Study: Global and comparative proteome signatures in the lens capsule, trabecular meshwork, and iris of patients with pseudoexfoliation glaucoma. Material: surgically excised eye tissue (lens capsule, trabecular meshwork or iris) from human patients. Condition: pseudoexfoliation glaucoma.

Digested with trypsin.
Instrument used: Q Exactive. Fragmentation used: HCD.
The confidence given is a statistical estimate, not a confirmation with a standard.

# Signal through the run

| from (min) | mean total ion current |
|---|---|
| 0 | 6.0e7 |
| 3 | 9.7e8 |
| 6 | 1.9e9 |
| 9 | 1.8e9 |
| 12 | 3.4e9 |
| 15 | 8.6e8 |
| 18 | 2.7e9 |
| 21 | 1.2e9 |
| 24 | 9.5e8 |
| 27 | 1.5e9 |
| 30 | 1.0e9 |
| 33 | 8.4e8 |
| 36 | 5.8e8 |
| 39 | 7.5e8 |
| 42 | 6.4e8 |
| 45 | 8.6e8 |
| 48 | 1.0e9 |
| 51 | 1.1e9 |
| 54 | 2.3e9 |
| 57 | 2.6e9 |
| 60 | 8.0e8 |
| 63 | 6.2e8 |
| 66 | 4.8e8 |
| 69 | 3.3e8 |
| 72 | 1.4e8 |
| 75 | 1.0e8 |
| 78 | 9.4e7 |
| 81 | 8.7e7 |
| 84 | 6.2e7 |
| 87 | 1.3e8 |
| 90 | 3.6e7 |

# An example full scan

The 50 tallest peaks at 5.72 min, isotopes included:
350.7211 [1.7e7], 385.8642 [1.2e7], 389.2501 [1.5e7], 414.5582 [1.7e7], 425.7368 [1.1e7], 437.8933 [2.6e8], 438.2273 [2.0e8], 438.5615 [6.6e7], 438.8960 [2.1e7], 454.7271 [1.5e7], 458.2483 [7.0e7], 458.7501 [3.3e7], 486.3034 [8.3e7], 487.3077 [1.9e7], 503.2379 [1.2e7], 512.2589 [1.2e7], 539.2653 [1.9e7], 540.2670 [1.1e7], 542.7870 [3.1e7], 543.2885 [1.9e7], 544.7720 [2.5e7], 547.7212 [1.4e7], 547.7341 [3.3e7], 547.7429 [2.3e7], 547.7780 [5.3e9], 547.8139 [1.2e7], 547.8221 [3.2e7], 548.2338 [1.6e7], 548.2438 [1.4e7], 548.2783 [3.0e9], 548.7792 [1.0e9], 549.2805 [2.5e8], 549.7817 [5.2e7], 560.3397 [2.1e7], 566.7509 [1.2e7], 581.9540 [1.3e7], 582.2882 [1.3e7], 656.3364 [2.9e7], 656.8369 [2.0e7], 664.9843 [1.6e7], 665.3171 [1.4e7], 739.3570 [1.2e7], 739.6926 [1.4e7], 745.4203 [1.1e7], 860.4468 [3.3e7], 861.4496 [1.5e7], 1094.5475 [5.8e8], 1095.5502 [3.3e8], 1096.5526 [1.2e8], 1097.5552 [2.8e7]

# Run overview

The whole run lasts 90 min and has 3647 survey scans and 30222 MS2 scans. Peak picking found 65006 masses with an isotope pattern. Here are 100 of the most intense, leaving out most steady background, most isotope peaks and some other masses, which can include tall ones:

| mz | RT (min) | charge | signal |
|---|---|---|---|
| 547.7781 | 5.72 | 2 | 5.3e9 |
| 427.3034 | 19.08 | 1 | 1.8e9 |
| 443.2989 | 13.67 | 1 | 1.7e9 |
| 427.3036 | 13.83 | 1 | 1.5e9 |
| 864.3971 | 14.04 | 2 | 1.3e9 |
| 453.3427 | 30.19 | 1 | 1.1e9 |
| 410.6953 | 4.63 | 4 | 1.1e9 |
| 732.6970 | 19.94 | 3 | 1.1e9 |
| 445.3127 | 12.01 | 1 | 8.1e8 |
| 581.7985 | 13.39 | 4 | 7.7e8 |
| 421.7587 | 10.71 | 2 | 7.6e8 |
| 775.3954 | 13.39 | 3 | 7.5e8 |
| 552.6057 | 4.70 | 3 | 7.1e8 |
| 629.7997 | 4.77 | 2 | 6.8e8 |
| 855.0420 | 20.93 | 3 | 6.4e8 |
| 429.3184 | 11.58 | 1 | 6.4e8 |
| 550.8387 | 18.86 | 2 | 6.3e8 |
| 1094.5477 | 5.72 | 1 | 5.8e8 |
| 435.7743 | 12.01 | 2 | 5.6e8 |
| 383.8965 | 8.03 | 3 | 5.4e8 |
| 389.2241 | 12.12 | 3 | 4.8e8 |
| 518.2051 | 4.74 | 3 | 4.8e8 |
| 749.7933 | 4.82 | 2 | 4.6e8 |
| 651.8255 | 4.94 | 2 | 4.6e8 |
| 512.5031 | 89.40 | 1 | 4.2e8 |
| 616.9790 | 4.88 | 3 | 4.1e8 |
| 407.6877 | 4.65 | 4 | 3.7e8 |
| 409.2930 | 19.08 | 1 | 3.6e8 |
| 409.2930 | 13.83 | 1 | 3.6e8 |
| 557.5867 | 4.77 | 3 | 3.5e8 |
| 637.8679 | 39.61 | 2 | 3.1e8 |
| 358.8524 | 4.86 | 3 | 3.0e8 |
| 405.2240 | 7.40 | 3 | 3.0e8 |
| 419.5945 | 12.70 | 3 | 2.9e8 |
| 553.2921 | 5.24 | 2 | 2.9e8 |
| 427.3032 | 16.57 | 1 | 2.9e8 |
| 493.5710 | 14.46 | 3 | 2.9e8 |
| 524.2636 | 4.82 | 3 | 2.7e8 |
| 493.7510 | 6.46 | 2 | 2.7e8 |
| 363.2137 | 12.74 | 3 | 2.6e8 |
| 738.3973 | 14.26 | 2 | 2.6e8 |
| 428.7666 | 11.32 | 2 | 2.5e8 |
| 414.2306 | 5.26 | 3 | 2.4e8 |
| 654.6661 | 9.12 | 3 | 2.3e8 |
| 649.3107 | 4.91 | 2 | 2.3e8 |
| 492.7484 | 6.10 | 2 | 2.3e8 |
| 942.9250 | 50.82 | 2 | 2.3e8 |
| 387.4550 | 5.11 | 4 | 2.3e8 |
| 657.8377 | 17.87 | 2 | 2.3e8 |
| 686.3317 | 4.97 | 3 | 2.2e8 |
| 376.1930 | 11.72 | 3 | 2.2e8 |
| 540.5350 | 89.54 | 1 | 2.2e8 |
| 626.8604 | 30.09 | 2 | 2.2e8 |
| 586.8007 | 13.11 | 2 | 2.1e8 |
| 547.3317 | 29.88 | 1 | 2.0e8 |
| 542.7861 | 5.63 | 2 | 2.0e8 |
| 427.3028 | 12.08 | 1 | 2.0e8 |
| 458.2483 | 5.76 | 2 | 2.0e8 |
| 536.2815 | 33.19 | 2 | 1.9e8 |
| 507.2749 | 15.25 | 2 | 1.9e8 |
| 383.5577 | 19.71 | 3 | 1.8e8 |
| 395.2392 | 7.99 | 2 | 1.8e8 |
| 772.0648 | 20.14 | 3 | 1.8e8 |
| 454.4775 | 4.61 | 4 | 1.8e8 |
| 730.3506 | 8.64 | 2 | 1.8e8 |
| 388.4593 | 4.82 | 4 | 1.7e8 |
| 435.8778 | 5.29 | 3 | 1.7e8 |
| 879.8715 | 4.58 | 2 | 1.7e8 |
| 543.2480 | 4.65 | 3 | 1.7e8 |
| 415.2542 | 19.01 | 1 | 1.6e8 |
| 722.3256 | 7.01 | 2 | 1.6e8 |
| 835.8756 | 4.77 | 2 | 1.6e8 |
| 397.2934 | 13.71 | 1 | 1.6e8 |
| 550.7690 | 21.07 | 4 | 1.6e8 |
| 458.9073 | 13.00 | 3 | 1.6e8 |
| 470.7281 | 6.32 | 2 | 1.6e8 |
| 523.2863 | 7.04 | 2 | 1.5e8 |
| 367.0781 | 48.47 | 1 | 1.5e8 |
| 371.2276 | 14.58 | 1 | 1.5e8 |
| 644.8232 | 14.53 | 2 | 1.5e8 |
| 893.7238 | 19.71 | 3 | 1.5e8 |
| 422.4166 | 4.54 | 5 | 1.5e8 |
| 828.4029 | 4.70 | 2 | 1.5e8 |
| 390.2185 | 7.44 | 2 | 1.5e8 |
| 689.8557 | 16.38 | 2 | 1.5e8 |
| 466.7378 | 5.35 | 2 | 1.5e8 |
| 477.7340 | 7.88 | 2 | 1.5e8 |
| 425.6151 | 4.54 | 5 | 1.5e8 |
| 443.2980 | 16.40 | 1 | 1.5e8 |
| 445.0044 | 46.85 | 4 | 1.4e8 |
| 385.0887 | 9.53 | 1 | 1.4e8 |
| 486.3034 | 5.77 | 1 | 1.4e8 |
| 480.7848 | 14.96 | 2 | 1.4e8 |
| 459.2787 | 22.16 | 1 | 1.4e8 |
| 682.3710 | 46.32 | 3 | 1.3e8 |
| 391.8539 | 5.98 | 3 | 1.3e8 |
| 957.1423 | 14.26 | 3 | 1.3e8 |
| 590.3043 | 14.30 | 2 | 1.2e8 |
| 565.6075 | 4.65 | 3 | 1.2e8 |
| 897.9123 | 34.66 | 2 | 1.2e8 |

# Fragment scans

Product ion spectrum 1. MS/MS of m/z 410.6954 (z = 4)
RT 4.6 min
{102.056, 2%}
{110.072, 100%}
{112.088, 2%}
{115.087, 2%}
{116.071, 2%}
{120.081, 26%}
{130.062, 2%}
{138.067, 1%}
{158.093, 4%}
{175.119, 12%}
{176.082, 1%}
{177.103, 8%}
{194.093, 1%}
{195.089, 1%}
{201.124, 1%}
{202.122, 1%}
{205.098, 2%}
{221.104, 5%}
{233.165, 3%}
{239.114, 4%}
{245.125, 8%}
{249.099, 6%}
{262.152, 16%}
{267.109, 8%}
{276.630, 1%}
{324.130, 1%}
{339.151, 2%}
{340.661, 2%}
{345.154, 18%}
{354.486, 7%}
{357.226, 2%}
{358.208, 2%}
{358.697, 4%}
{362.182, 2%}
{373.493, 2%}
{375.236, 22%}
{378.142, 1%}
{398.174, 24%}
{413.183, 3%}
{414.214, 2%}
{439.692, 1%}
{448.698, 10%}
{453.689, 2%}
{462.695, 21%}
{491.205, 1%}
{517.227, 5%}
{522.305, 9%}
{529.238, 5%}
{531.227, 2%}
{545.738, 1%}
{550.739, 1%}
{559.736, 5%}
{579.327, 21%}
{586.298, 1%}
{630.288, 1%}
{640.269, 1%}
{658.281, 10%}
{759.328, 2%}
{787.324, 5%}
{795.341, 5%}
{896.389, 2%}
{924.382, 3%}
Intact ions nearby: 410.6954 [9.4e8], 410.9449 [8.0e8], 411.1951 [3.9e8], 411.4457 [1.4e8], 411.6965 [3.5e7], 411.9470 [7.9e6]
Assignments:
175.119,y1 +R
262.152,y2 +S
375.236,y3 +I
522.305,y4 +F
579.327,y5 +G
358.697,y6²⁺ +H
267.109,b2 +HE
276.630,b4²⁺ +ER
340.661,b5²⁺ +Q
795.341,b6 +D
398.174,b6²⁺
924.382,b7 +E
462.695,b7²⁺
531.227,b8²⁺ +H
354.486,b8³⁺
559.736,b9²⁺ +G
373.493,b9³⁺
158.093,y1-NH3
245.125,y2-NH3
357.226,y3-H2O
358.208,y3-NH3
414.214,y7-H2O²⁺
249.099,b2-H2O
378.142,b3-H2O
453.689,b7-H2O²⁺
239.114,a2
896.389,a7
177.103,GF-CO internal
195.089,HG internal
201.124,IS internal
205.098,GF internal
324.130,EHG internal
529.238,ERQD internal
102.056,immonium E
110.072,immonium H
112.088,immonium R-NH3
120.081,immonium F
Match: HEERQDEHGFISR
Confidence: firm
From: Alpha-crystallin B chain (CRYAB, P02511)

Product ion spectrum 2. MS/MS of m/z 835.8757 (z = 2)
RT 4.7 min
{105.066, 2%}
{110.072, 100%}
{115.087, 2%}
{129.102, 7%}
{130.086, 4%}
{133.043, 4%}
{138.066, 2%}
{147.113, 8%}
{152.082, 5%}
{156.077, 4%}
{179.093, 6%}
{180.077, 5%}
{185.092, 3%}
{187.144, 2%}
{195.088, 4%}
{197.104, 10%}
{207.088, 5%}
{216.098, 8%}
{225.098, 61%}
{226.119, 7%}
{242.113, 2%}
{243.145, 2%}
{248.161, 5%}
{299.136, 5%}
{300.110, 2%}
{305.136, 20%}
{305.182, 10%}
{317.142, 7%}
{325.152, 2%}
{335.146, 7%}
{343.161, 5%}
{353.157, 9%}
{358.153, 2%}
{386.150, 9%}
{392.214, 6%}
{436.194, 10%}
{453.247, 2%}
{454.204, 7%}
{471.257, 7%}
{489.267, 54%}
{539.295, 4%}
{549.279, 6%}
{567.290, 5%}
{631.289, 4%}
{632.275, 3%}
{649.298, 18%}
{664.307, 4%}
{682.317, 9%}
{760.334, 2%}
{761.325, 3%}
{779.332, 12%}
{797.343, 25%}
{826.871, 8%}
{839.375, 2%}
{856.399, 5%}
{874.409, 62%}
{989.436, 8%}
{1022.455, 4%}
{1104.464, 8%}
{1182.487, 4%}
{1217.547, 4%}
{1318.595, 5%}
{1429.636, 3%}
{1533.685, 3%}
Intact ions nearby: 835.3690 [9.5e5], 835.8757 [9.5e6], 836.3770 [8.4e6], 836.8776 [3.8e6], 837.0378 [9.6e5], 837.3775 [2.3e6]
Assignments:
147.113,y1 +K
248.161,y2 +T
305.182,y3 +G
392.214,y4 +S
489.267,y5 +P
649.298,y6 +C(cam)
874.409,y8 +PQ
989.436,y9 +D
1104.464,y10 +D
1217.547,y11 +I
1318.595,y12 +T
1533.685,y14 +SQ
225.098,b2 +HS
353.157,b3 +Q
454.204,b4 +T
567.290,b5 +I
682.317,b6 +D
797.343,b7 +D
1022.455,b9 +PQ
1182.487,b10 +C(cam)
129.102,y1-H2O
130.086,y1-NH3
471.257,y5-H2O
631.289,y6-H2O
632.275,y6-NH3
760.334,y7-NH3
856.399,y8-H2O
1429.636,y13-NH3
207.088,b2-H2O
335.146,b3-H2O
436.194,b4-H2O
549.279,b5-H2O
664.307,b6-H2O
779.332,b7-H2O
197.104,a2
539.295,a5
826.871,precursor-H2O²⁺
185.092,PS internal
216.098,SQ internal
226.119,PQ internal
242.113,PSG internal
343.161,PSGT internal
386.150,PQC(cam) internal
110.072,immonium H
133.043,immonium C(cam)
Match: HSQTIDDPQC(cam)PSGTK
Confidence: firm
From: Collagen alpha-1(IV) chain (COL4A1, P02462)

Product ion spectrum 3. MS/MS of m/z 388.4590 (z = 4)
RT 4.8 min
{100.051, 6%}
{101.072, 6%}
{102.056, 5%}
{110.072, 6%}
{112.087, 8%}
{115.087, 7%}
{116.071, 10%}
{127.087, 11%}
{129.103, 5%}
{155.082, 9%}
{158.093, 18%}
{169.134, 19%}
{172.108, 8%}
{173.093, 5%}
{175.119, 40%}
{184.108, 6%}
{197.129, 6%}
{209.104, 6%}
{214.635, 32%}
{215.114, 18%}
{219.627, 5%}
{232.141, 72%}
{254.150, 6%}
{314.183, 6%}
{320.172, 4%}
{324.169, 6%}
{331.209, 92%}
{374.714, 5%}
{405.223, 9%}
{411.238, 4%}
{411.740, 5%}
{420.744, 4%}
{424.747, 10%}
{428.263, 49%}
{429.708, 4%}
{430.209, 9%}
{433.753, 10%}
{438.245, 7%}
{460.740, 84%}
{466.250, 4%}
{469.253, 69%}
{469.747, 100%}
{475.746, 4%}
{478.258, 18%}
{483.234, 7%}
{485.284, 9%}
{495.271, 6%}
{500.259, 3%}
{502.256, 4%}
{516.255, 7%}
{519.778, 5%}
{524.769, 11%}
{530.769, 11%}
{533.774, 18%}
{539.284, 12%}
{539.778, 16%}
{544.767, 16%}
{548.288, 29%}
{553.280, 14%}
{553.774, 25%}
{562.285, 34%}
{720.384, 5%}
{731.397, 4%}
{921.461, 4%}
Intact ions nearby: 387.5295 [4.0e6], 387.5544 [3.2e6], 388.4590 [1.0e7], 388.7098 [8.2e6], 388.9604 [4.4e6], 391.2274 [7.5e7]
Assignments:
175.119,y1 +R
232.141,y2 +G
331.209,y3 +V
428.263,y4 +P
214.635,y4²⁺
485.284,y5 +G
519.778,y10²⁺
548.288,y11²⁺ +G
469.747,b9²⁺
533.774,b10²⁺ +Q
562.285,b11²⁺ +G
158.093,y1-NH3
215.114,y2-NH3
314.183,y3-NH3
411.238,y4-NH3
539.284,y11-H2O²⁺
539.778,y11-NH3²⁺
438.245,b4-H2O
219.627,b4-H2O²⁺
495.271,b5-H2O
374.714,b7-H2O²⁺
921.461,b9-NH3
460.740,b9-H2O²⁺
524.769,b10-H2O²⁺
553.280,b11-H2O²⁺
553.774,b11-NH3²⁺
102.056,a1
127.087,GP-CO internal
155.082,GP internal
169.134,PV-CO internal
197.129,PV internal
254.150,GPV internal
101.072,immonium Q
112.087,immonium R-NH3
Match: EGLRGPRGDQGPVGR
Confidence: firm
From: Collagen alpha-2(I) chain (COL1A2, P08123)

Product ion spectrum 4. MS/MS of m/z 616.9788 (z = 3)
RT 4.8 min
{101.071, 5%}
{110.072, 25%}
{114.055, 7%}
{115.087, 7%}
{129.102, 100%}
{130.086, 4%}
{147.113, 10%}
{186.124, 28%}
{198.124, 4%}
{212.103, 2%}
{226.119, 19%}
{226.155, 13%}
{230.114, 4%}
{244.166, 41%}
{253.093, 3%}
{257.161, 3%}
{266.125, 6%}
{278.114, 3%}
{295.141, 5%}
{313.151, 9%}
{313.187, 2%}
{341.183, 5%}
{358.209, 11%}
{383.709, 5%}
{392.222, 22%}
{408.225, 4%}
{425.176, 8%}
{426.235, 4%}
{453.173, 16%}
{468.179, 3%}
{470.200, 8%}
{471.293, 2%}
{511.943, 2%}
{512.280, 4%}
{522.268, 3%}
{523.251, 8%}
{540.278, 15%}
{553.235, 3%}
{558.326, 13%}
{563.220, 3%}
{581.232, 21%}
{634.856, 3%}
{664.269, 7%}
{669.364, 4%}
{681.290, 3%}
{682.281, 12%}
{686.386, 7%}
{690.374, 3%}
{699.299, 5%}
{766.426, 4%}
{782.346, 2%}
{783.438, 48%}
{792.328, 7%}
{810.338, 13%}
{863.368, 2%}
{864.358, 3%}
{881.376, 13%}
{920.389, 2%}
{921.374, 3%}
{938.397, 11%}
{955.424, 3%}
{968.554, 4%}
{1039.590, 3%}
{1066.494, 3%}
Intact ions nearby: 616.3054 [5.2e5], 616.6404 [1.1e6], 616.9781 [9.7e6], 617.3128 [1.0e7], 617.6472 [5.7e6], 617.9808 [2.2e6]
Assignments:
147.113,y1 +K
244.166,y2 +P
358.209,y3 +N
471.293,y4 +L
558.326,y5 +S
686.386,y6 +Q
783.438,y7 +P
392.222,y7²⁺
968.554,y9 +GK
1039.590,y10 +A
634.856,y12²⁺ +TQ
511.943,y14³⁺ +HQ
114.055,b1 +(ac)-A
453.173,b4 +SDH
581.232,b5 +Q
682.281,b6 +T
810.338,b7 +Q
881.376,b8 +A
938.397,b9 +G
1066.494,b10 +K
129.102,y1-H2O
130.086,y1-NH3
226.155,y2-H2O
341.183,y3-NH3
669.364,y6-NH3
383.709,y7-NH3²⁺
690.374,y13-NH3²⁺
563.220,b5-H2O
664.269,b6-H2O
792.328,b7-H2O
863.368,b8-H2O
920.389,b9-H2O
921.374,b9-NH3
425.176,a4
553.235,a5
782.346,a7
186.124,GK internal
198.124,PQ-CO internal
212.103,NP internal
226.119,PQ internal
230.114,QT internal
253.093,DH internal
257.161,AGK internal
266.125,HQ internal
295.141,PQS-H2O internal
313.151,PQS internal
426.235,PQSL internal
540.278,PQSLN internal
101.071,immonium Q
110.072,immonium H
512.280,y14³⁺ iso1
Match: (ac)-ASDHQTQAGKPQSLNPK
Confidence: firm
From: Beta-crystallin B2 (CRYBB2, P43320)

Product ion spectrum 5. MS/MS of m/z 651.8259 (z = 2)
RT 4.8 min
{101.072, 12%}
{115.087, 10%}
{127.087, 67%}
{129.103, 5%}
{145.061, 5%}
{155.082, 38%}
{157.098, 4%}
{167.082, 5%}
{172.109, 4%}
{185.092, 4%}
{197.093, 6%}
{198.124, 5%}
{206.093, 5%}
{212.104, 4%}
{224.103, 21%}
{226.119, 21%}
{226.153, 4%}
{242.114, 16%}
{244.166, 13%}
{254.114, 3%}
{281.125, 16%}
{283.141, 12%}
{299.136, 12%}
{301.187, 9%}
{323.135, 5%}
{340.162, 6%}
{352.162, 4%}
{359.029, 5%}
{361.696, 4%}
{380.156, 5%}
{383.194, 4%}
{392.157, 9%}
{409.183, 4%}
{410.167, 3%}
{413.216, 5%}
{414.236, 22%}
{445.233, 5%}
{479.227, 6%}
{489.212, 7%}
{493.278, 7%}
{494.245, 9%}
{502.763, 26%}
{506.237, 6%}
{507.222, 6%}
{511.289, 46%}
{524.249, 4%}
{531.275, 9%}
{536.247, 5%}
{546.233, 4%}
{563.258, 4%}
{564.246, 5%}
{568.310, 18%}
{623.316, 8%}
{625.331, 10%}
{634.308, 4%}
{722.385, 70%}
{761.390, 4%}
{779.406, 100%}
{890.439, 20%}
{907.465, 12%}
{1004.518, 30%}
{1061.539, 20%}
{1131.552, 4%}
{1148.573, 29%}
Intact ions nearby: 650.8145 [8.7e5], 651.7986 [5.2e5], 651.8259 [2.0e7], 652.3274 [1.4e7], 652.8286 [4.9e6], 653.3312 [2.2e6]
Assignments:
244.166,y2 +PK
301.187,y3 +G
414.236,y4 +P(ox)
511.289,y5 +P
568.310,y6 +G
625.331,y7 +G
722.385,y8 +P
361.696,y8²⁺
779.406,y9 +G
907.465,y10 +Q
1004.518,y11 +P
502.763,y11²⁺
1061.539,y12 +G
531.275,y12²⁺
1148.573,y13 +S
623.316,y14²⁺ +P
155.082,b2 +GP
242.114,b3 +S
299.136,b4 +G
524.249,b6 +PQ
129.103,y1-H2O
226.153,y2-H2O
890.439,y10-NH3
494.245,y11-NH3²⁺
1131.552,y13-NH3
224.103,b3-H2O
281.125,b4-H2O
506.237,b6-H2O
507.222,b6-NH3
563.258,b7-H2O
564.246,b7-NH3
127.087,a2
145.061,SG internal
157.098,PS-CO internal
167.082,PS-H2O internal
185.092,PS internal
198.124,PQ-CO internal
212.104,GPG internal
226.119,PQ internal
283.141,GPQ internal
340.162,GPQG internal
479.227,PGGPP(ox)G internal
101.072,immonium Q
Match: GPSGPQGPGGPP(ox)GPK
Confidence: good
From: Collagen alpha-1(I) chain (COL1A1, P02452)

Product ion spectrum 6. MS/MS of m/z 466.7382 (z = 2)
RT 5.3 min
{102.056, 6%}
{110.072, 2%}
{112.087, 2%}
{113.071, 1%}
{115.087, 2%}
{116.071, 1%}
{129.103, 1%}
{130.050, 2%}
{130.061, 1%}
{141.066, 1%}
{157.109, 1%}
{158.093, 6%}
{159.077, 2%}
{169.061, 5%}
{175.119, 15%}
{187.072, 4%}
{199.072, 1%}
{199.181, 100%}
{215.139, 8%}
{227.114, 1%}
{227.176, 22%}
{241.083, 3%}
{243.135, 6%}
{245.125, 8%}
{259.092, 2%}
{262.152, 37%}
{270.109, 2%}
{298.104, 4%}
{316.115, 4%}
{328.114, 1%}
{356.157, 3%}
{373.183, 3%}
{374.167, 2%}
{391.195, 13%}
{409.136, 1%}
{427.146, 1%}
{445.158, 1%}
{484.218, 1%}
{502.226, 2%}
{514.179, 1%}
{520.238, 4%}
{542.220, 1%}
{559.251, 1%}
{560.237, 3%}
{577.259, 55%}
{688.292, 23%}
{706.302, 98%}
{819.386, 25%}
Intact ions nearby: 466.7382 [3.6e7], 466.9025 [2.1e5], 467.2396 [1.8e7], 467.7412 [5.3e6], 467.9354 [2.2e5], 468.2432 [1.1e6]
Assignments:
175.119,y1 +R
262.152,y2 +S
391.195,y3 +E
520.238,y4 +E
577.259,y5 +G
706.302,y6 +E
819.386,y7 +L
227.176,b2 +LL
157.109,y1-H2O
158.093,y1-NH3
245.125,y2-NH3
373.183,y3-H2O
374.167,y3-NH3
502.226,y4-H2O
559.251,y5-H2O
560.237,y5-NH3
688.292,y6-H2O
199.181,a2
159.077,EG-CO internal
169.061,EG-H2O internal
187.072,EG internal
215.139,LE-CO internal
241.083,EE-H2O internal
243.135,LE internal
259.092,EE internal
298.104,EGE-H2O internal
316.115,EGE internal
445.158,EGEE internal
102.056,immonium E
112.087,immonium R-NH3
Match: LLEGEESR
Confidence: firm
From: Vimentin (VIM, P08670) (or a close relative)

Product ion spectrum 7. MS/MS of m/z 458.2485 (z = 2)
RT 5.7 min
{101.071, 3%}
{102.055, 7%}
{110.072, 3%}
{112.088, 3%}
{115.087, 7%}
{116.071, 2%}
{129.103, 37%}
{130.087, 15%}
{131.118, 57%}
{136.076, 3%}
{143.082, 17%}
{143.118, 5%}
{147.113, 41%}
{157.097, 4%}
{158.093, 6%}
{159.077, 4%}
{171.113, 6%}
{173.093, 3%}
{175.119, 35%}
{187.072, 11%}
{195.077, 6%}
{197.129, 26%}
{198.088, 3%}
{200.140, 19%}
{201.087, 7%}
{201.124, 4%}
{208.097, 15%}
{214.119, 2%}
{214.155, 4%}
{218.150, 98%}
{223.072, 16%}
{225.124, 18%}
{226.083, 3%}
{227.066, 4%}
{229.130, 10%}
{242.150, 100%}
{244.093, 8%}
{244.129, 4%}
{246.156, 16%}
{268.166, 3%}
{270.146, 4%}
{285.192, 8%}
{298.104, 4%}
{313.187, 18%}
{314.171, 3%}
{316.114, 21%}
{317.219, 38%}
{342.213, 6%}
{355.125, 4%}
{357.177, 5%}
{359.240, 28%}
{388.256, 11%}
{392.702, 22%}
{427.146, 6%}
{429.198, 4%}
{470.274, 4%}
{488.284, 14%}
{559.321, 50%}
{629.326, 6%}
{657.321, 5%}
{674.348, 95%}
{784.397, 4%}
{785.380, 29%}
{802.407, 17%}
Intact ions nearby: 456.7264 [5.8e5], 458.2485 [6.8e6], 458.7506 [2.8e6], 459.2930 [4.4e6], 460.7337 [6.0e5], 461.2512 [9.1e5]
Assignments:
175.119,y1 +R
246.156,y2 +A
359.240,y3 +I
488.284,y4 +E
559.321,y5 +A
674.348,y6 +D
802.407,y7 +Q
242.150,b2 +LQ
357.177,b3 +D
158.093,y1-NH3
229.130,y2-NH3
342.213,y3-NH3
470.274,y4-H2O
657.321,y6-NH3
784.397,y7-H2O
785.380,y7-NH3
392.702,y7-H2O²⁺
225.124,b2-NH3
214.155,a2
159.077,DA-CO internal
173.093,AE-CO internal
187.072,DA internal
201.087,AE internal
244.093,QD internal
298.104,DAE-H2O internal
314.171,AEI internal
316.114,DAE internal
429.198,DAEI internal
101.071,immonium Q
102.055,immonium E
112.088,immonium R-NH3
Match: LQDAEIAR
Confidence: firm
From: Protein S100-A6 (S100A6, P06703)

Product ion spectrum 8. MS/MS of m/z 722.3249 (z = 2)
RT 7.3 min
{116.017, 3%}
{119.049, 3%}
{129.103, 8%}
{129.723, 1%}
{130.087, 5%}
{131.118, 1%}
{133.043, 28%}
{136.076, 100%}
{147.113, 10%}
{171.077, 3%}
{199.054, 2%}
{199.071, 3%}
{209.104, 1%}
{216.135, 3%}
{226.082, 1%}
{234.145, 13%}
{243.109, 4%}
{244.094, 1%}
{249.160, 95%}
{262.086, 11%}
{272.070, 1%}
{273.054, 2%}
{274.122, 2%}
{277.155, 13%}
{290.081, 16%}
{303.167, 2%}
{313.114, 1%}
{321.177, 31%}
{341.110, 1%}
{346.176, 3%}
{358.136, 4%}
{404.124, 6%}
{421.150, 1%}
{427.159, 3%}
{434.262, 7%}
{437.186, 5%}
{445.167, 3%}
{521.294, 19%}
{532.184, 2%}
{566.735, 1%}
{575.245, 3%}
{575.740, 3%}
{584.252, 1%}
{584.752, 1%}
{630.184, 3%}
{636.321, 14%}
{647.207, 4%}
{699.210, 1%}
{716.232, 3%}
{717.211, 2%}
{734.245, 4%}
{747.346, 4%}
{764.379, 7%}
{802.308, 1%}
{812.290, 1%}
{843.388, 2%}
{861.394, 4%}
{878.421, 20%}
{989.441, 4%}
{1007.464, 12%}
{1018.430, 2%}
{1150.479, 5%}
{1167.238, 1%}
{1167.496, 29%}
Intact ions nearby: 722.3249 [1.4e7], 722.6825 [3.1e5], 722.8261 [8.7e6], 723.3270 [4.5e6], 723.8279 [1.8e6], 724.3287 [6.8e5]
Assignments:
147.113,y1 +K
234.145,y2 +S
321.177,y3 +S
434.262,y4 +I
521.294,y5 +S
636.321,y6 +D
764.379,y7 +Q
878.421,y8 +N
1007.464,y9 +E
1167.496,y10 +C(cam)
584.252,y10²⁺
277.155,b2 +YI
437.186,b3 +C(cam)
129.103,y1-H2O
130.087,y1-NH3
216.135,y2-H2O
303.167,y3-H2O
747.346,y7-NH3
861.394,y8-NH3
1150.479,y10-NH3
575.245,y10-H2O²⁺
575.740,y10-NH3²⁺
249.160,a2
226.082,EN-H2O internal
243.109,NQ internal
244.094,EN internal
262.086,C(cam)E-CO internal
272.070,C(cam)E-H2O internal
274.122,IC(cam) internal
290.081,C(cam)E internal
358.136,NQD internal
404.124,C(cam)EN internal
445.167,NQDS internal
532.184,C(cam)ENQ internal
133.043,immonium C(cam)
136.076,immonium Y
584.752,y10²⁺ iso1
Match: YIC(cam)ENQDSISSK
Confidence: firm
From: Albumin (ALB, P02768)

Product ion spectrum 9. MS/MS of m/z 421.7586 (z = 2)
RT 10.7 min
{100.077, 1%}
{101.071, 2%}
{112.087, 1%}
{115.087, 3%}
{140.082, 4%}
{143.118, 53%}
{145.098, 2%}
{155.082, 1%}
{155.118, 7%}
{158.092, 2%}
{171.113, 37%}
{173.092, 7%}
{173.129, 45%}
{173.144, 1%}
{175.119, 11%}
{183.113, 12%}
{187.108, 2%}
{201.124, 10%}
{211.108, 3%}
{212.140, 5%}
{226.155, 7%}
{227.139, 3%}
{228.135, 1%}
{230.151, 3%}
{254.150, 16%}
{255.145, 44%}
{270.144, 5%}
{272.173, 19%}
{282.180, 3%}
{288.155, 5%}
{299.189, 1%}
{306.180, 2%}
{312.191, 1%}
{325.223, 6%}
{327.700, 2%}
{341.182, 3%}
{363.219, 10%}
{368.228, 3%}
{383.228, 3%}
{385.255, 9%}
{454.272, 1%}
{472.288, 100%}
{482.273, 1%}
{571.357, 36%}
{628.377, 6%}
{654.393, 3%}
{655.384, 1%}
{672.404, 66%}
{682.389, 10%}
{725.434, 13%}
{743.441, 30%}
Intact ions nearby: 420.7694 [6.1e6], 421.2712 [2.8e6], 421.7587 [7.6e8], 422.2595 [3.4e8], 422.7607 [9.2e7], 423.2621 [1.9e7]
Assignments:
175.119,y1 +R
272.173,y2 +P
385.255,y3 +L
472.288,y4 +S
571.357,y5 +V
672.404,y6 +T
743.441,y7 +A
171.113,b2 +VA
158.092,y1-NH3
255.145,y2-NH3
368.228,y3-NH3
228.135,y4-NH3²⁺
654.393,y6-H2O
655.384,y6-NH3
327.700,y6-H2O²⁺
725.434,y7-H2O
363.219,y7-H2O²⁺
254.150,b3-H2O
143.118,a2
145.098,AT-CO internal
155.082,AT-H2O internal
173.092,AT internal
173.129,TV-CO internal
183.113,TV-H2O internal
187.108,VS internal
201.124,TV internal
270.144,TVS-H2O internal
288.155,TVS internal
112.087,immonium R-NH3
Match: VATVSLPR
Confidence: firm
From: Trypsin (P00761, Sus scrofa), a common contaminant

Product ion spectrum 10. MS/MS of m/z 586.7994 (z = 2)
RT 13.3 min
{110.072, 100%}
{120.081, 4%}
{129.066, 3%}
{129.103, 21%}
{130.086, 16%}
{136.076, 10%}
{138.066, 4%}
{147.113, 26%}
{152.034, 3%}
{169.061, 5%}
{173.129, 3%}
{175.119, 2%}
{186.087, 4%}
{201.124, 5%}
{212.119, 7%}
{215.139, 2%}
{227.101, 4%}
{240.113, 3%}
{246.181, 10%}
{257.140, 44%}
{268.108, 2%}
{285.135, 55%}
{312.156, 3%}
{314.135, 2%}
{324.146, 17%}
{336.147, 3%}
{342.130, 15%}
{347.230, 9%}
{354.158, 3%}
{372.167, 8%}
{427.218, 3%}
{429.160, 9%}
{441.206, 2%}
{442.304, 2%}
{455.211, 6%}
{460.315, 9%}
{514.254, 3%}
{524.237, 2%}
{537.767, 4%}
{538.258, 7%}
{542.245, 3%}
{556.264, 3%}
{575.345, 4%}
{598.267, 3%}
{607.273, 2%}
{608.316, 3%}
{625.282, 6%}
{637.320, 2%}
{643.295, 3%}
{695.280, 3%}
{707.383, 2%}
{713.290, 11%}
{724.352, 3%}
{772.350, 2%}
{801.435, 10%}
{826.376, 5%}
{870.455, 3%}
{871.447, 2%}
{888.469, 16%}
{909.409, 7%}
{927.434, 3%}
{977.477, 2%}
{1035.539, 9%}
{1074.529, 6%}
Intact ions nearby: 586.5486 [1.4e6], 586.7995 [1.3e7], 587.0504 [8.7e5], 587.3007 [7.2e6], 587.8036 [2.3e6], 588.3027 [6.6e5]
Assignments:
147.113,y1 +K
246.181,y2 +V
347.230,y3 +T
460.315,y4 +L
575.345,y5 +D
801.435,y7 +PE
888.469,y8 +S
1035.539,y9 +F
285.135,b2 +HF
372.167,b3 +S
598.267,b5 +PE
713.290,b6 +D
826.376,b7 +L
129.103,y1-H2O
130.086,y1-NH3
442.304,y4-H2O
870.455,y8-H2O
871.447,y8-NH3
354.158,b3-H2O
695.280,b6-H2O
909.409,b8-H2O
455.211,b8-H2O²⁺
257.140,a2
173.129,TV-CO internal
201.124,TV internal
215.139,LT internal
227.101,PE internal
314.135,SPE internal
342.130,PED internal
429.160,SPED internal
556.264,PEDLT internal
110.072,immonium H
120.081,immonium F
Match: HFSPEDLTVK
Confidence: firm
From: Alpha-crystallin A chain (CRYAA, P02489)

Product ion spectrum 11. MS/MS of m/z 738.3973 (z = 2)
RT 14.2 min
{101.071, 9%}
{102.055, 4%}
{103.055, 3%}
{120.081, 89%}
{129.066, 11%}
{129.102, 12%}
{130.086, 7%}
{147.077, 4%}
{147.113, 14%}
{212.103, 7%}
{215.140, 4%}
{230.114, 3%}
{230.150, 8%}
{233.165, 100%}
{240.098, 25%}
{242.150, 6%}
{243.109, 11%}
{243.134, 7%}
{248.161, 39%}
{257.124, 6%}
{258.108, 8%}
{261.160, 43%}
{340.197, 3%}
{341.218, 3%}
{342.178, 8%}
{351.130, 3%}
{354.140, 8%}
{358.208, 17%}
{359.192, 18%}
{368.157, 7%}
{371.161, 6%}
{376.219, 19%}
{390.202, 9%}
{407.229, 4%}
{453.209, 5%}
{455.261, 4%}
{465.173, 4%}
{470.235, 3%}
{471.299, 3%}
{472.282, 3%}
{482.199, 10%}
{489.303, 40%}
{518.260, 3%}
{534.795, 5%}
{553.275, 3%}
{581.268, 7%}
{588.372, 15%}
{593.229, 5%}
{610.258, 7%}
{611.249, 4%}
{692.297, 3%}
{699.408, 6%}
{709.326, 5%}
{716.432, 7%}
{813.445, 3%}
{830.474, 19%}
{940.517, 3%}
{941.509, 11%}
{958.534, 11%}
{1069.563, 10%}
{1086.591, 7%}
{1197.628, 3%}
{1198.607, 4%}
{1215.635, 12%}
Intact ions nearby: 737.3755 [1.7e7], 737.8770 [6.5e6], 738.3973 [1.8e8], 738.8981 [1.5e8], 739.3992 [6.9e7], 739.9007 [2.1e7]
Assignments:
147.113,y1 +K
248.161,y2 +T
376.219,y3 +Q
489.303,y4 +L
588.372,y5 +V
716.432,y6 +Q
830.474,y7 +N
958.534,y8 +Q
1086.591,y9 +Q
1215.635,y10 +E
261.160,b2 +FL
390.202,b3 +E
518.260,b4 +Q
129.102,y1-H2O
130.086,y1-NH3
230.150,y2-H2O
358.208,y3-H2O
359.192,y3-NH3
472.282,y4-NH3
699.408,y6-NH3
813.445,y7-NH3
407.229,y7-NH3²⁺
940.517,y8-H2O
941.509,y8-NH3
1069.563,y9-NH3
534.795,y9-H2O²⁺
1197.628,y10-H2O
1198.607,y10-NH3
233.165,a2
212.103,QT-H2O internal
215.140,LE-CO internal
230.114,QT internal
240.098,EQ-H2O internal
242.150,LQ internal
243.109,QN internal
243.134,LE internal
257.124,QQ internal
258.108,EQ internal
341.218,QVL internal
342.178,NQV internal
455.261,NQVL internal
470.235,QNQV internal
101.071,immonium Q
102.055,immonium E
120.081,immonium F
Match: FLEQQNQVLQTK
Confidence: firm
From: Keratin, type II cytoskeletal 1 (KRT1, P04264) (or a close relative), a common contaminant

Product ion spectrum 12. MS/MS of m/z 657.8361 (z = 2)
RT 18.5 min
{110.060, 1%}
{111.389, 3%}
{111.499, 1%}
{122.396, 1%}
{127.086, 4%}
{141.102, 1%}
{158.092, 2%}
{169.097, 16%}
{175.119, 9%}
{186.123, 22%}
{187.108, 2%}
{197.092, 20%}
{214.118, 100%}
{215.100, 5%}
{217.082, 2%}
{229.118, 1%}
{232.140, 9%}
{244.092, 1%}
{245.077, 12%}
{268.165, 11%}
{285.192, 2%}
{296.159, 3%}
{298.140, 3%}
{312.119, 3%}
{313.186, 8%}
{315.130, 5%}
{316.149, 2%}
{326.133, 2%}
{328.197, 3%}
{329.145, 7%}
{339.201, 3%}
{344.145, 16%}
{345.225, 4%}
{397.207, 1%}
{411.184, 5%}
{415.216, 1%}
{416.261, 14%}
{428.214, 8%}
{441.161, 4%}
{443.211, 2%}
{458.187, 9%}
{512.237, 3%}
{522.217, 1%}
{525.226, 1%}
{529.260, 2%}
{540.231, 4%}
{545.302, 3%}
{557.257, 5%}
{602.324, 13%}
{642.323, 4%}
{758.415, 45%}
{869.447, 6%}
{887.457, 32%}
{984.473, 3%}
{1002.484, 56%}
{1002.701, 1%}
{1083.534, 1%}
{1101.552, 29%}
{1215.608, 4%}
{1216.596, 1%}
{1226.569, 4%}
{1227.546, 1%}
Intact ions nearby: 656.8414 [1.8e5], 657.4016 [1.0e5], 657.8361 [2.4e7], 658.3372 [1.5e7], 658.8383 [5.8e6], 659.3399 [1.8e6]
Assignments:
175.119,y1 +R
232.140,y2 +G
345.225,y3 +L
416.261,y4 +A
545.302,y5 +E
602.324,y6 +G
758.415,y8 +VG
887.457,y9 +E
1002.484,y10 +D
1101.552,y11 +V
214.118,b2 +VN
313.186,b3 +V
428.214,b4 +D
557.257,b5 +E
1083.534,b11
158.092,y1-NH3
328.197,y3-NH3
642.323,y7-NH3
869.447,y9-H2O
984.473,y10-H2O
197.092,b2-NH3
296.159,b3-NH3
411.184,b4-NH3
540.231,b5-NH3
186.123,a2
285.192,a3
529.260,a5
217.082,DE-CO internal
229.118,EV internal
244.092,GGE internal
245.077,DE internal
315.130,GGEA internal
326.133,VDE-H2O internal
329.145,NVD internal
344.145,VDE internal
443.211,VDEV internal
458.187,NVDE internal
Match: VNVDEVGGEALGR
Confidence: firm
From: Hemoglobin subunit beta (HBB, P68871) (or a close relative)

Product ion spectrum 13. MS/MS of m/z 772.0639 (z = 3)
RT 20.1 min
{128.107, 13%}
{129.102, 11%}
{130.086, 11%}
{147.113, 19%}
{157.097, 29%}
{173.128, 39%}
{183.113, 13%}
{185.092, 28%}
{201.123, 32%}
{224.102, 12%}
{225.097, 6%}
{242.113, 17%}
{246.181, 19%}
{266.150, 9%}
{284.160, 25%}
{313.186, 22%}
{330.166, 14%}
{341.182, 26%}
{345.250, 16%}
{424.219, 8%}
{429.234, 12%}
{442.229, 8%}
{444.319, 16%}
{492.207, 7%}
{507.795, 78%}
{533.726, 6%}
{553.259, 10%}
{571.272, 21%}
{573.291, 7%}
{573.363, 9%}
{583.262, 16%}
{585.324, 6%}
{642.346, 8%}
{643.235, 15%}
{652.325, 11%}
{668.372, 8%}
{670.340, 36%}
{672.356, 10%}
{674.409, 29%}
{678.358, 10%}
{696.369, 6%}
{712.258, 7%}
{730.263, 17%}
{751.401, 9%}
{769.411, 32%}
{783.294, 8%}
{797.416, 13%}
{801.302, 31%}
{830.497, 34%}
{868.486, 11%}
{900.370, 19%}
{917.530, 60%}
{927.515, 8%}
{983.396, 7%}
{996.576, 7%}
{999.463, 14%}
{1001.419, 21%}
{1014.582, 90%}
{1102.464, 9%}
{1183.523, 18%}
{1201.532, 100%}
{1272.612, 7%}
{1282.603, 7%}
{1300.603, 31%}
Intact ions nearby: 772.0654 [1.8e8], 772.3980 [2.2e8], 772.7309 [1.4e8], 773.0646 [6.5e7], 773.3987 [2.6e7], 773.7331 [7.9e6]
Assignments:
147.113,y1 +K
246.181,y2 +V
345.250,y3 +V
173.128,y3²⁺
444.319,y4 +V
573.363,y5 +E
674.409,y6 +T
830.497,y8 +GV
917.530,y9 +S
1014.582,y10 +P
507.795,y10²⁺
201.123,b2 +VT
696.369,b7
797.416,b8 +T
1201.532,b12
1300.603,b13 +V
129.102,y1-H2O
130.086,y1-NH3
996.576,y10-H2O
183.113,b2-H2O
284.160,b3-H2O
678.358,b7-H2O
1183.523,b12-H2O
1282.603,b13-H2O
668.372,a7
1272.612,a13
157.097,GV internal
185.092,PS internal
224.102,PSG-H2O internal
225.097,SH internal
242.113,PSG internal
330.166,VTE internal
341.182,VPSG internal
429.234,VTEV internal
442.229,PSGVT internal
571.272,PSGVTE internal
Match: VTTVASHTSDSDVPSGVTEVVVK
Confidence: firm
From: Clusterin (CLU, P10909)

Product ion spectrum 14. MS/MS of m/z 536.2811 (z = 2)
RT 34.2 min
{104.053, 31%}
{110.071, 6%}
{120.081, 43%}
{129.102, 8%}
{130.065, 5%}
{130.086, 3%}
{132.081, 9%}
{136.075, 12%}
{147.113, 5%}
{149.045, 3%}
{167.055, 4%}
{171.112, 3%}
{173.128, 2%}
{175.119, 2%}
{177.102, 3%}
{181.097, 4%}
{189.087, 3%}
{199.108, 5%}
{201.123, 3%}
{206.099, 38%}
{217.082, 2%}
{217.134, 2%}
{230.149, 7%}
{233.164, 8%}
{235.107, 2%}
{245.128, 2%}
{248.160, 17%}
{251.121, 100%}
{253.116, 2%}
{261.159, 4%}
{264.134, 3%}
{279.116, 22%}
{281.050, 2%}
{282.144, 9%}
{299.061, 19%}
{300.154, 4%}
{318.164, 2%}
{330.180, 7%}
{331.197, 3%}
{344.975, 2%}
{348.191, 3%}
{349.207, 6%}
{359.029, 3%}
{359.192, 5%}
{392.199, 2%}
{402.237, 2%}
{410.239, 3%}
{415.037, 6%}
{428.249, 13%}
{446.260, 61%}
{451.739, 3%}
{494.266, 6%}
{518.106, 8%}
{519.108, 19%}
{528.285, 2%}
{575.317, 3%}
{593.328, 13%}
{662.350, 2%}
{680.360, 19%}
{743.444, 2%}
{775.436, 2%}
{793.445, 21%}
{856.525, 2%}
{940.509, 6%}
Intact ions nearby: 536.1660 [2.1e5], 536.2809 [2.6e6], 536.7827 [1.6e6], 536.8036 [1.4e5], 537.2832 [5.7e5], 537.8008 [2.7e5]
Assignments:
147.113,y1 +K
248.160,y2 +T
349.207,y3 +T
446.260,y4 +P
593.328,y5 +F
680.360,y6 +S
793.445,y7 +L
940.509,y8 +F
279.116,b2 +MF
392.199,b3 +L
129.102,y1-H2O
130.086,y1-NH3
230.149,y2-H2O
331.197,y3-H2O
428.249,y4-H2O
575.317,y5-H2O
662.350,y6-H2O
775.436,y7-H2O
251.121,a2
171.112,PT-CO internal
173.128,LS-CO internal
181.097,PT-H2O internal
199.108,PT internal
201.123,LS internal
217.134,FP-CO internal
233.164,FL-CO internal
235.107,SF internal
245.128,FP internal
261.159,FL internal
282.144,PTT-H2O internal
300.154,PTT internal
330.180,FLS-H2O internal
348.191,FLS internal
104.053,immonium M
120.081,immonium F
Match: MFLSFPTTK
Confidence: firm
From: Hemoglobin subunit alpha (HBA1, P69905) (or a close relative)

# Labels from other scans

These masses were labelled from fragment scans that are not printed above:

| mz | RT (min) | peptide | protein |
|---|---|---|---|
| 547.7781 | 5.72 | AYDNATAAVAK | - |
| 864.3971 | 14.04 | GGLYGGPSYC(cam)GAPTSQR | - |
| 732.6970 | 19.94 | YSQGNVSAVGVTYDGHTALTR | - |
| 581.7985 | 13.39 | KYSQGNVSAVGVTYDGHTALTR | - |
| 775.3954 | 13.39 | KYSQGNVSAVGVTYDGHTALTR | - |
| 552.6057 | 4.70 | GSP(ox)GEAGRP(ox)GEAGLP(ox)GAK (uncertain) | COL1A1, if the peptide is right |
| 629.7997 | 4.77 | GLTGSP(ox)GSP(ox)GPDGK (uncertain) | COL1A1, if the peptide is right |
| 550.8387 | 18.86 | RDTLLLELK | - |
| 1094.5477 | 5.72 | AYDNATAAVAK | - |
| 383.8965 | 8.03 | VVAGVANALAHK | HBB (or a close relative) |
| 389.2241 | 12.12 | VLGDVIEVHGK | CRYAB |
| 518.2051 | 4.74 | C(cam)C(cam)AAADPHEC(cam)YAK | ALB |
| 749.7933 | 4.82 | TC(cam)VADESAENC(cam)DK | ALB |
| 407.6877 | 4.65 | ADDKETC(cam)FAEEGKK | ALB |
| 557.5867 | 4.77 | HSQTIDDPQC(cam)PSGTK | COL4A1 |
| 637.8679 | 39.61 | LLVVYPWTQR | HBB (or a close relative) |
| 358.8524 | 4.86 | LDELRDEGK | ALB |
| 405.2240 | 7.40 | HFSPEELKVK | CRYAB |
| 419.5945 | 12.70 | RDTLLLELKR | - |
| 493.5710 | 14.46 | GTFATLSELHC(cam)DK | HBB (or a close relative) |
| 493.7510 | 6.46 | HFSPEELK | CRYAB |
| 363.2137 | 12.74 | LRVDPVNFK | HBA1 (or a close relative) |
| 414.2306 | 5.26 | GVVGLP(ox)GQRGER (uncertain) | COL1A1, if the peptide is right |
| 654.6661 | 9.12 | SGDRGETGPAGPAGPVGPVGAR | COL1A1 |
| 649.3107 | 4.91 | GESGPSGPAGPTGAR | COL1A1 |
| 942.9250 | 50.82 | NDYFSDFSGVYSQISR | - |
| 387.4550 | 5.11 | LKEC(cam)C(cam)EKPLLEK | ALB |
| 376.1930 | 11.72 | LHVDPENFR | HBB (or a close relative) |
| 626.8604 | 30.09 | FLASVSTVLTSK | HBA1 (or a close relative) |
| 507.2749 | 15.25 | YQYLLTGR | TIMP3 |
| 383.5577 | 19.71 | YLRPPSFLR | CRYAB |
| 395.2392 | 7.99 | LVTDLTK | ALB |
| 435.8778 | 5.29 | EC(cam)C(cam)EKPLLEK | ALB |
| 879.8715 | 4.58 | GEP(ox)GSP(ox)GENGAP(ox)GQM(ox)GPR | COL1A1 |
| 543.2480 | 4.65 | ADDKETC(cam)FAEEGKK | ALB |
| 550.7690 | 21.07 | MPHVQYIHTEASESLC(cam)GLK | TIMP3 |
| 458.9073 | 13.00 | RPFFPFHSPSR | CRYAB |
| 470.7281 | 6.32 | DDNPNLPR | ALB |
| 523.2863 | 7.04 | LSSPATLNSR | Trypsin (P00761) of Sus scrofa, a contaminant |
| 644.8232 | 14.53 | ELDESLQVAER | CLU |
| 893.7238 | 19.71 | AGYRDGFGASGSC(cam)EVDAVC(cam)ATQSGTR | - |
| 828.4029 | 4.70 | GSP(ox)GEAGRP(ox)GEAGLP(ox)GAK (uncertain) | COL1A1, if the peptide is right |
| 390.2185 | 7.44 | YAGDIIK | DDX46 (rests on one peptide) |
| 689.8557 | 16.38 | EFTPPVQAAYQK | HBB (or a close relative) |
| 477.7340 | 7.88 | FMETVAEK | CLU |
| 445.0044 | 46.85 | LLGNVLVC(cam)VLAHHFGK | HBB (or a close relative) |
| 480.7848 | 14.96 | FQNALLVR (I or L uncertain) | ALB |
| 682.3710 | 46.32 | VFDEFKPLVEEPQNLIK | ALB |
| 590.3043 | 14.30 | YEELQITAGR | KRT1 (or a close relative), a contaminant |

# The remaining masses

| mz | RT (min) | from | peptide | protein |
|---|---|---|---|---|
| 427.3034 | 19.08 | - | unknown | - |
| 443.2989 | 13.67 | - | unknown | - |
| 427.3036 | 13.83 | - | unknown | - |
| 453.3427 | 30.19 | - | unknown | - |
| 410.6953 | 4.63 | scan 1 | HEERQDEHGFISR | CRYAB |
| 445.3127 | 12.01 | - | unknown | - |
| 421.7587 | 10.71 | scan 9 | VATVSLPR | Trypsin (P00761) of Sus scrofa, a contaminant |
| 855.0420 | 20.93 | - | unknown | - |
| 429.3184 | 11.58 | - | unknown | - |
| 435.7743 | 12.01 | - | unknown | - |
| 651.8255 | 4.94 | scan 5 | GPSGPQGPGGPP(ox)GPK | COL1A1 |
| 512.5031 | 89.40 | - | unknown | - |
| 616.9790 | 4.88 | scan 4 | (ac)-ASDHQTQAGKPQSLNPK | CRYBB2 |
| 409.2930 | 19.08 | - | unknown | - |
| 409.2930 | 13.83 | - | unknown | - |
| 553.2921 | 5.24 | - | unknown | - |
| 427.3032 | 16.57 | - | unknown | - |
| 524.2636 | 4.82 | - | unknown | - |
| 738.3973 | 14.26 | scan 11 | FLEQQNQVLQTK | KRT1 (or a close relative), a contaminant |
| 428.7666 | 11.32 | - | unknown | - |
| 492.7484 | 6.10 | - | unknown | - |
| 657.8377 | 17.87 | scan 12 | VNVDEVGGEALGR | HBB (or a close relative) |
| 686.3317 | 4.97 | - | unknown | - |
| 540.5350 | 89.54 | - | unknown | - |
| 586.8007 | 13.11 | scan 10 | HFSPEDLTVK | CRYAA |
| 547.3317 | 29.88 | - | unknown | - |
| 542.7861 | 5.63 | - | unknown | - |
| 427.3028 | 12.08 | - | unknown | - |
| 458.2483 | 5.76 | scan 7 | LQDAEIAR | S100A6 |
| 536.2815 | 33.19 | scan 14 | MFLSFPTTK | HBA1 (or a close relative) |
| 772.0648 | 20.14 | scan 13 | VTTVASHTSDSDVPSGVTEVVVK | CLU |
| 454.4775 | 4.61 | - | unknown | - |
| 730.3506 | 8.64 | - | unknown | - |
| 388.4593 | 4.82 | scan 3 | EGLRGPRGDQGPVGR | COL1A2 |
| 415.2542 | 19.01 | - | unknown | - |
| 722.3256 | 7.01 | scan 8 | YIC(cam)ENQDSISSK | ALB |
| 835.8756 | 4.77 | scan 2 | HSQTIDDPQC(cam)PSGTK | COL4A1 |
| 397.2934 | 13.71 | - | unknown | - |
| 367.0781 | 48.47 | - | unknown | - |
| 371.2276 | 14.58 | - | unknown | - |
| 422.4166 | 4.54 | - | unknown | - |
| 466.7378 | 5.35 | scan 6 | LLEGEESR | VIM (or a close relative) |
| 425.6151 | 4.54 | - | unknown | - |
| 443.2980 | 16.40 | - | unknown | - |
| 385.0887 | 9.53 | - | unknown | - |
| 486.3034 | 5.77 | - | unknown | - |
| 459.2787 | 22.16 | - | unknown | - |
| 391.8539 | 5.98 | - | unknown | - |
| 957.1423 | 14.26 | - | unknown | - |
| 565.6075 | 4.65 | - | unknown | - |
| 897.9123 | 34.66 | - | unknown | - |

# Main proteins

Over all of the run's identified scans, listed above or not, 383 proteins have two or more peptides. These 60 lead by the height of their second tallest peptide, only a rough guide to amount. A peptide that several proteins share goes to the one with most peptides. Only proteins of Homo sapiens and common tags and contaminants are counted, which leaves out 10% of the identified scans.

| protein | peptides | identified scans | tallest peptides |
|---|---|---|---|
| Alpha-crystallin B chain (CRYAB, P02511) | 34 | 133 | 1.1e9 4.8e8 3.0e8 |
| Albumin (ALB, P02768) | 62 | 159 | 4.8e8 4.6e8 3.0e8 |
| Collagen alpha-1(I) chain (COL1A1, P02452) | 46 | 108 | 6.8e8 4.6e8 2.4e8 |
| Hemoglobin subunit beta (HBB, P68871) | 33 | 129 | 5.4e8 3.1e8 3.1e8 |
| Hemoglobin subunit alpha (HBA1, P69905) | 27 | 118 | 3.7e8 2.6e8 2.4e8 |
| Alpha-crystallin A chain (CRYAA, P02489) | 21 | 57 | 3.1e8 2.1e8 1.0e8 |
| Metalloproteinase inhibitor 3 (TIMP3, P35625) | 25 | 70 | 1.9e8 1.6e8 1.0e8 |
| Clusterin (CLU, P10909) | 51 | 131 | 1.8e8 1.5e8 1.5e8 |
| Trypsin (P00761, Sus scrofa), a common contaminant | 16 | 39 | 7.6e8 1.5e8 9.4e7 |
| Keratin, type II cytoskeletal 1 (KRT1, P04264), a common contaminant | 49 | 109 | 2.6e8 1.2e8 1.1e8 |
| Vimentin (VIM, P08670) | 54 | 123 | 1.5e8 1.1e8 9.4e7 |
| Alpha-enolase (ENO1, P06733) | 33 | 89 | 1.6e8 1.1e8 1.0e8 |
| Actin, cytoplasmic 2 (ACTG1, P63261) | 28 | 57 | 1.0e8 9.7e7 6.7e7 |
| Keratin, type I cytoskeletal 9 (KRT9, P35527), a common contaminant | 30 | 55 | 1.1e8 9.2e7 7.8e7 |
| Beta-crystallin B2 (CRYBB2, P43320) | 22 | 61 | 4.1e8 8.0e7 7.8e7 |
| Collagen alpha-1(IV) chain (COL4A1, P02462) | 23 | 37 | 3.5e8 6.9e7 6.4e7 |
| Immunoglobulin gamma-1 heavy chain (P0DOX5) | 24 | 54 | 8.2e7 6.2e7 4.6e7 |
| Keratin, type I cytoskeletal 10 (KRT10, P13645), a common contaminant | 30 | 54 | 7.5e7 5.2e7 4.3e7 |
| Vitronectin (VTN, P04004) | 21 | 47 | 6.6e7 5.1e7 1.5e7 |
| Protein S100-A6 (S100A6, P06703) | 3 | 5 | 2.0e8 4.8e7 4.8e6 |
| Collagen alpha-2(I) chain (COL1A2, P08123) | 29 | 49 | 1.7e8 4.6e7 4.4e7 |
| Apolipoprotein E (APOE, P02649) | 27 | 50 | 8.6e7 4.2e7 2.4e7 |
| Immunoglobulin kappa light chain (P0DOX7) (or a close relative) | 6 | 26 | 9.8e7 3.9e7 1.4e7 |
| Aldehyde dehydrogenase 1A1 (ALDH1A1, P00352) | 29 | 63 | 5.0e7 3.5e7 2.9e7 |
| Annexin A2 (ANXA2, P07355) | 30 | 52 | 3.8e7 3.5e7 3.5e7 |
| Gamma-crystallin S (CRYGS, P22914) | 17 | 32 | 3.7e7 3.3e7 1.0e7 |
| Histone H4 (H4C1, P62805) | 13 | 26 | 7.6e7 3.0e7 1.7e7 |
| Decorin (DCN, P07585) | 15 | 28 | 9.6e7 2.9e7 2.8e7 |
| Fructose-bisphosphate aldolase A (ALDOA, P04075) | 11 | 23 | 3.4e7 2.8e7 1.4e7 |
| Keratin, type II cytoskeletal 2 epidermal (KRT2, P35908), a common contaminant | 36 | 56 | 2.9e7 2.7e7 2.7e7 |
| Transketolase (TKT, P29401) | 32 | 55 | 4.5e7 2.7e7 2.3e7 |
| Collagen alpha-2(IV) chain (COL4A2, P08572) | 26 | 49 | 1.0e8 2.7e7 2.1e7 |
| Transforming growth factor-beta-induced protein ig-h3 (TGFBI, Q15582) | 30 | 52 | 8.6e7 2.6e7 2.1e7 |
| Glyceraldehyde-3-phosphate dehydrogenase (GAPDH, P04406) | 19 | 42 | 5.8e7 2.4e7 1.8e7 |
| Keratocan (KERA, O60938) | 14 | 20 | 2.6e7 2.4e7 2.1e7 |
| Phosphatidylethanolamine-binding protein 1 (PEBP1, P30086) | 12 | 26 | 2.5e7 2.3e7 1.8e7 |
| L-lactate dehydrogenase A chain (LDHA, P00338) | 15 | 19 | 2.6e7 2.2e7 1.6e7 |
| Histone H2B type 3-B (H2BC26, Q8N257) (or a close relative) | 5 | 11 | 2.6e7 2.2e7 9.2e6 |
| Histone H2A type 1-A (H2AC1, Q96QV6) (or a close relative) | 5 | 8 | 2.7e7 2.2e7 2.0e7 |
| Serotransferrin (TF, P02787) | 34 | 49 | 2.4e7 2.1e7 1.5e7 |
| Opticin (OPTC, Q9UBM4) | 7 | 7 | 2.4e7 2.1e7 6.6e6 |
| Lumican (LUM, P51884) | 12 | 19 | 3.6e7 2.0e7 1.6e7 |
| Protein S100-A4 (S100A4, P26447) | 3 | 7 | 2.8e7 1.9e7 1.2e6 |
| Triosephosphate isomerase (TPI1, P60174) | 14 | 22 | 9.1e7 1.8e7 1.6e7 |
| Macrophage migration inhibitory factor (MIF, P14174) | 2 | 3 | 1.9e7 1.8e7 |
| Annexin A1 (ANXA1, P04083) | 25 | 46 | 3.1e7 1.7e7 1.7e7 |
| Thymosin beta-4 (TMSB4X, P62328) | 4 | 4 | 3.1e7 1.7e7 1.6e6 |
| Histone H3.3 (H3-3A, P84243) (or a close relative) | 5 | 6 | 3.9e7 1.6e7 1.0e7 |
| Phosphoglycerate kinase 1 (PGK1, P00558) | 16 | 44 | 1.5e7 1.5e7 1.1e7 |
| Immunoglobulin heavy constant gamma 2 (IGHG2, P01859) | 11 | 28 | 2.1e7 1.5e7 1.2e7 |
| Haptoglobin (HP, P00738) | 16 | 25 | 1.6e7 1.5e7 1.1e7 |
| Hemoglobin subunit delta (HBD, P02042) | 4 | 9 | 3.8e7 1.5e7 1.4e7 |
| Pyruvate kinase PKM (PKM, P14618) | 25 | 41 | 1.7e7 1.3e7 1.2e7 |
| Apolipoprotein A-I (APOA1, P02647) | 17 | 23 | 3.0e7 1.3e7 1.1e7 |
| Alpha-1-antitrypsin (SERPINA1, P01009) | 14 | 19 | 2.1e7 1.3e7 1.1e7 |
| Immunoglobulin heavy constant alpha 1 (IGHA1, P01876) | 11 | 15 | 1.3e7 1.2e7 9.2e6 |
| Peptidyl-prolyl cis-trans isomerase A (PPIA, P62937) | 10 | 21 | 2.1e7 1.1e7 1.0e7 |
| Immunoglobulin heavy constant gamma 3 (IGHG3, P01860) | 2 | 2 | 2.0e7 1.1e7 |
| Collagen alpha-3(VI) chain (COL6A3, P12111) | 58 | 68 | 2.3e7 1.0e7 8.8e6 |
| Phosphoglycerate mutase 1 (PGAM1, P18669) | 8 | 16 | 1.8e7 1.0e7 7.9e6 |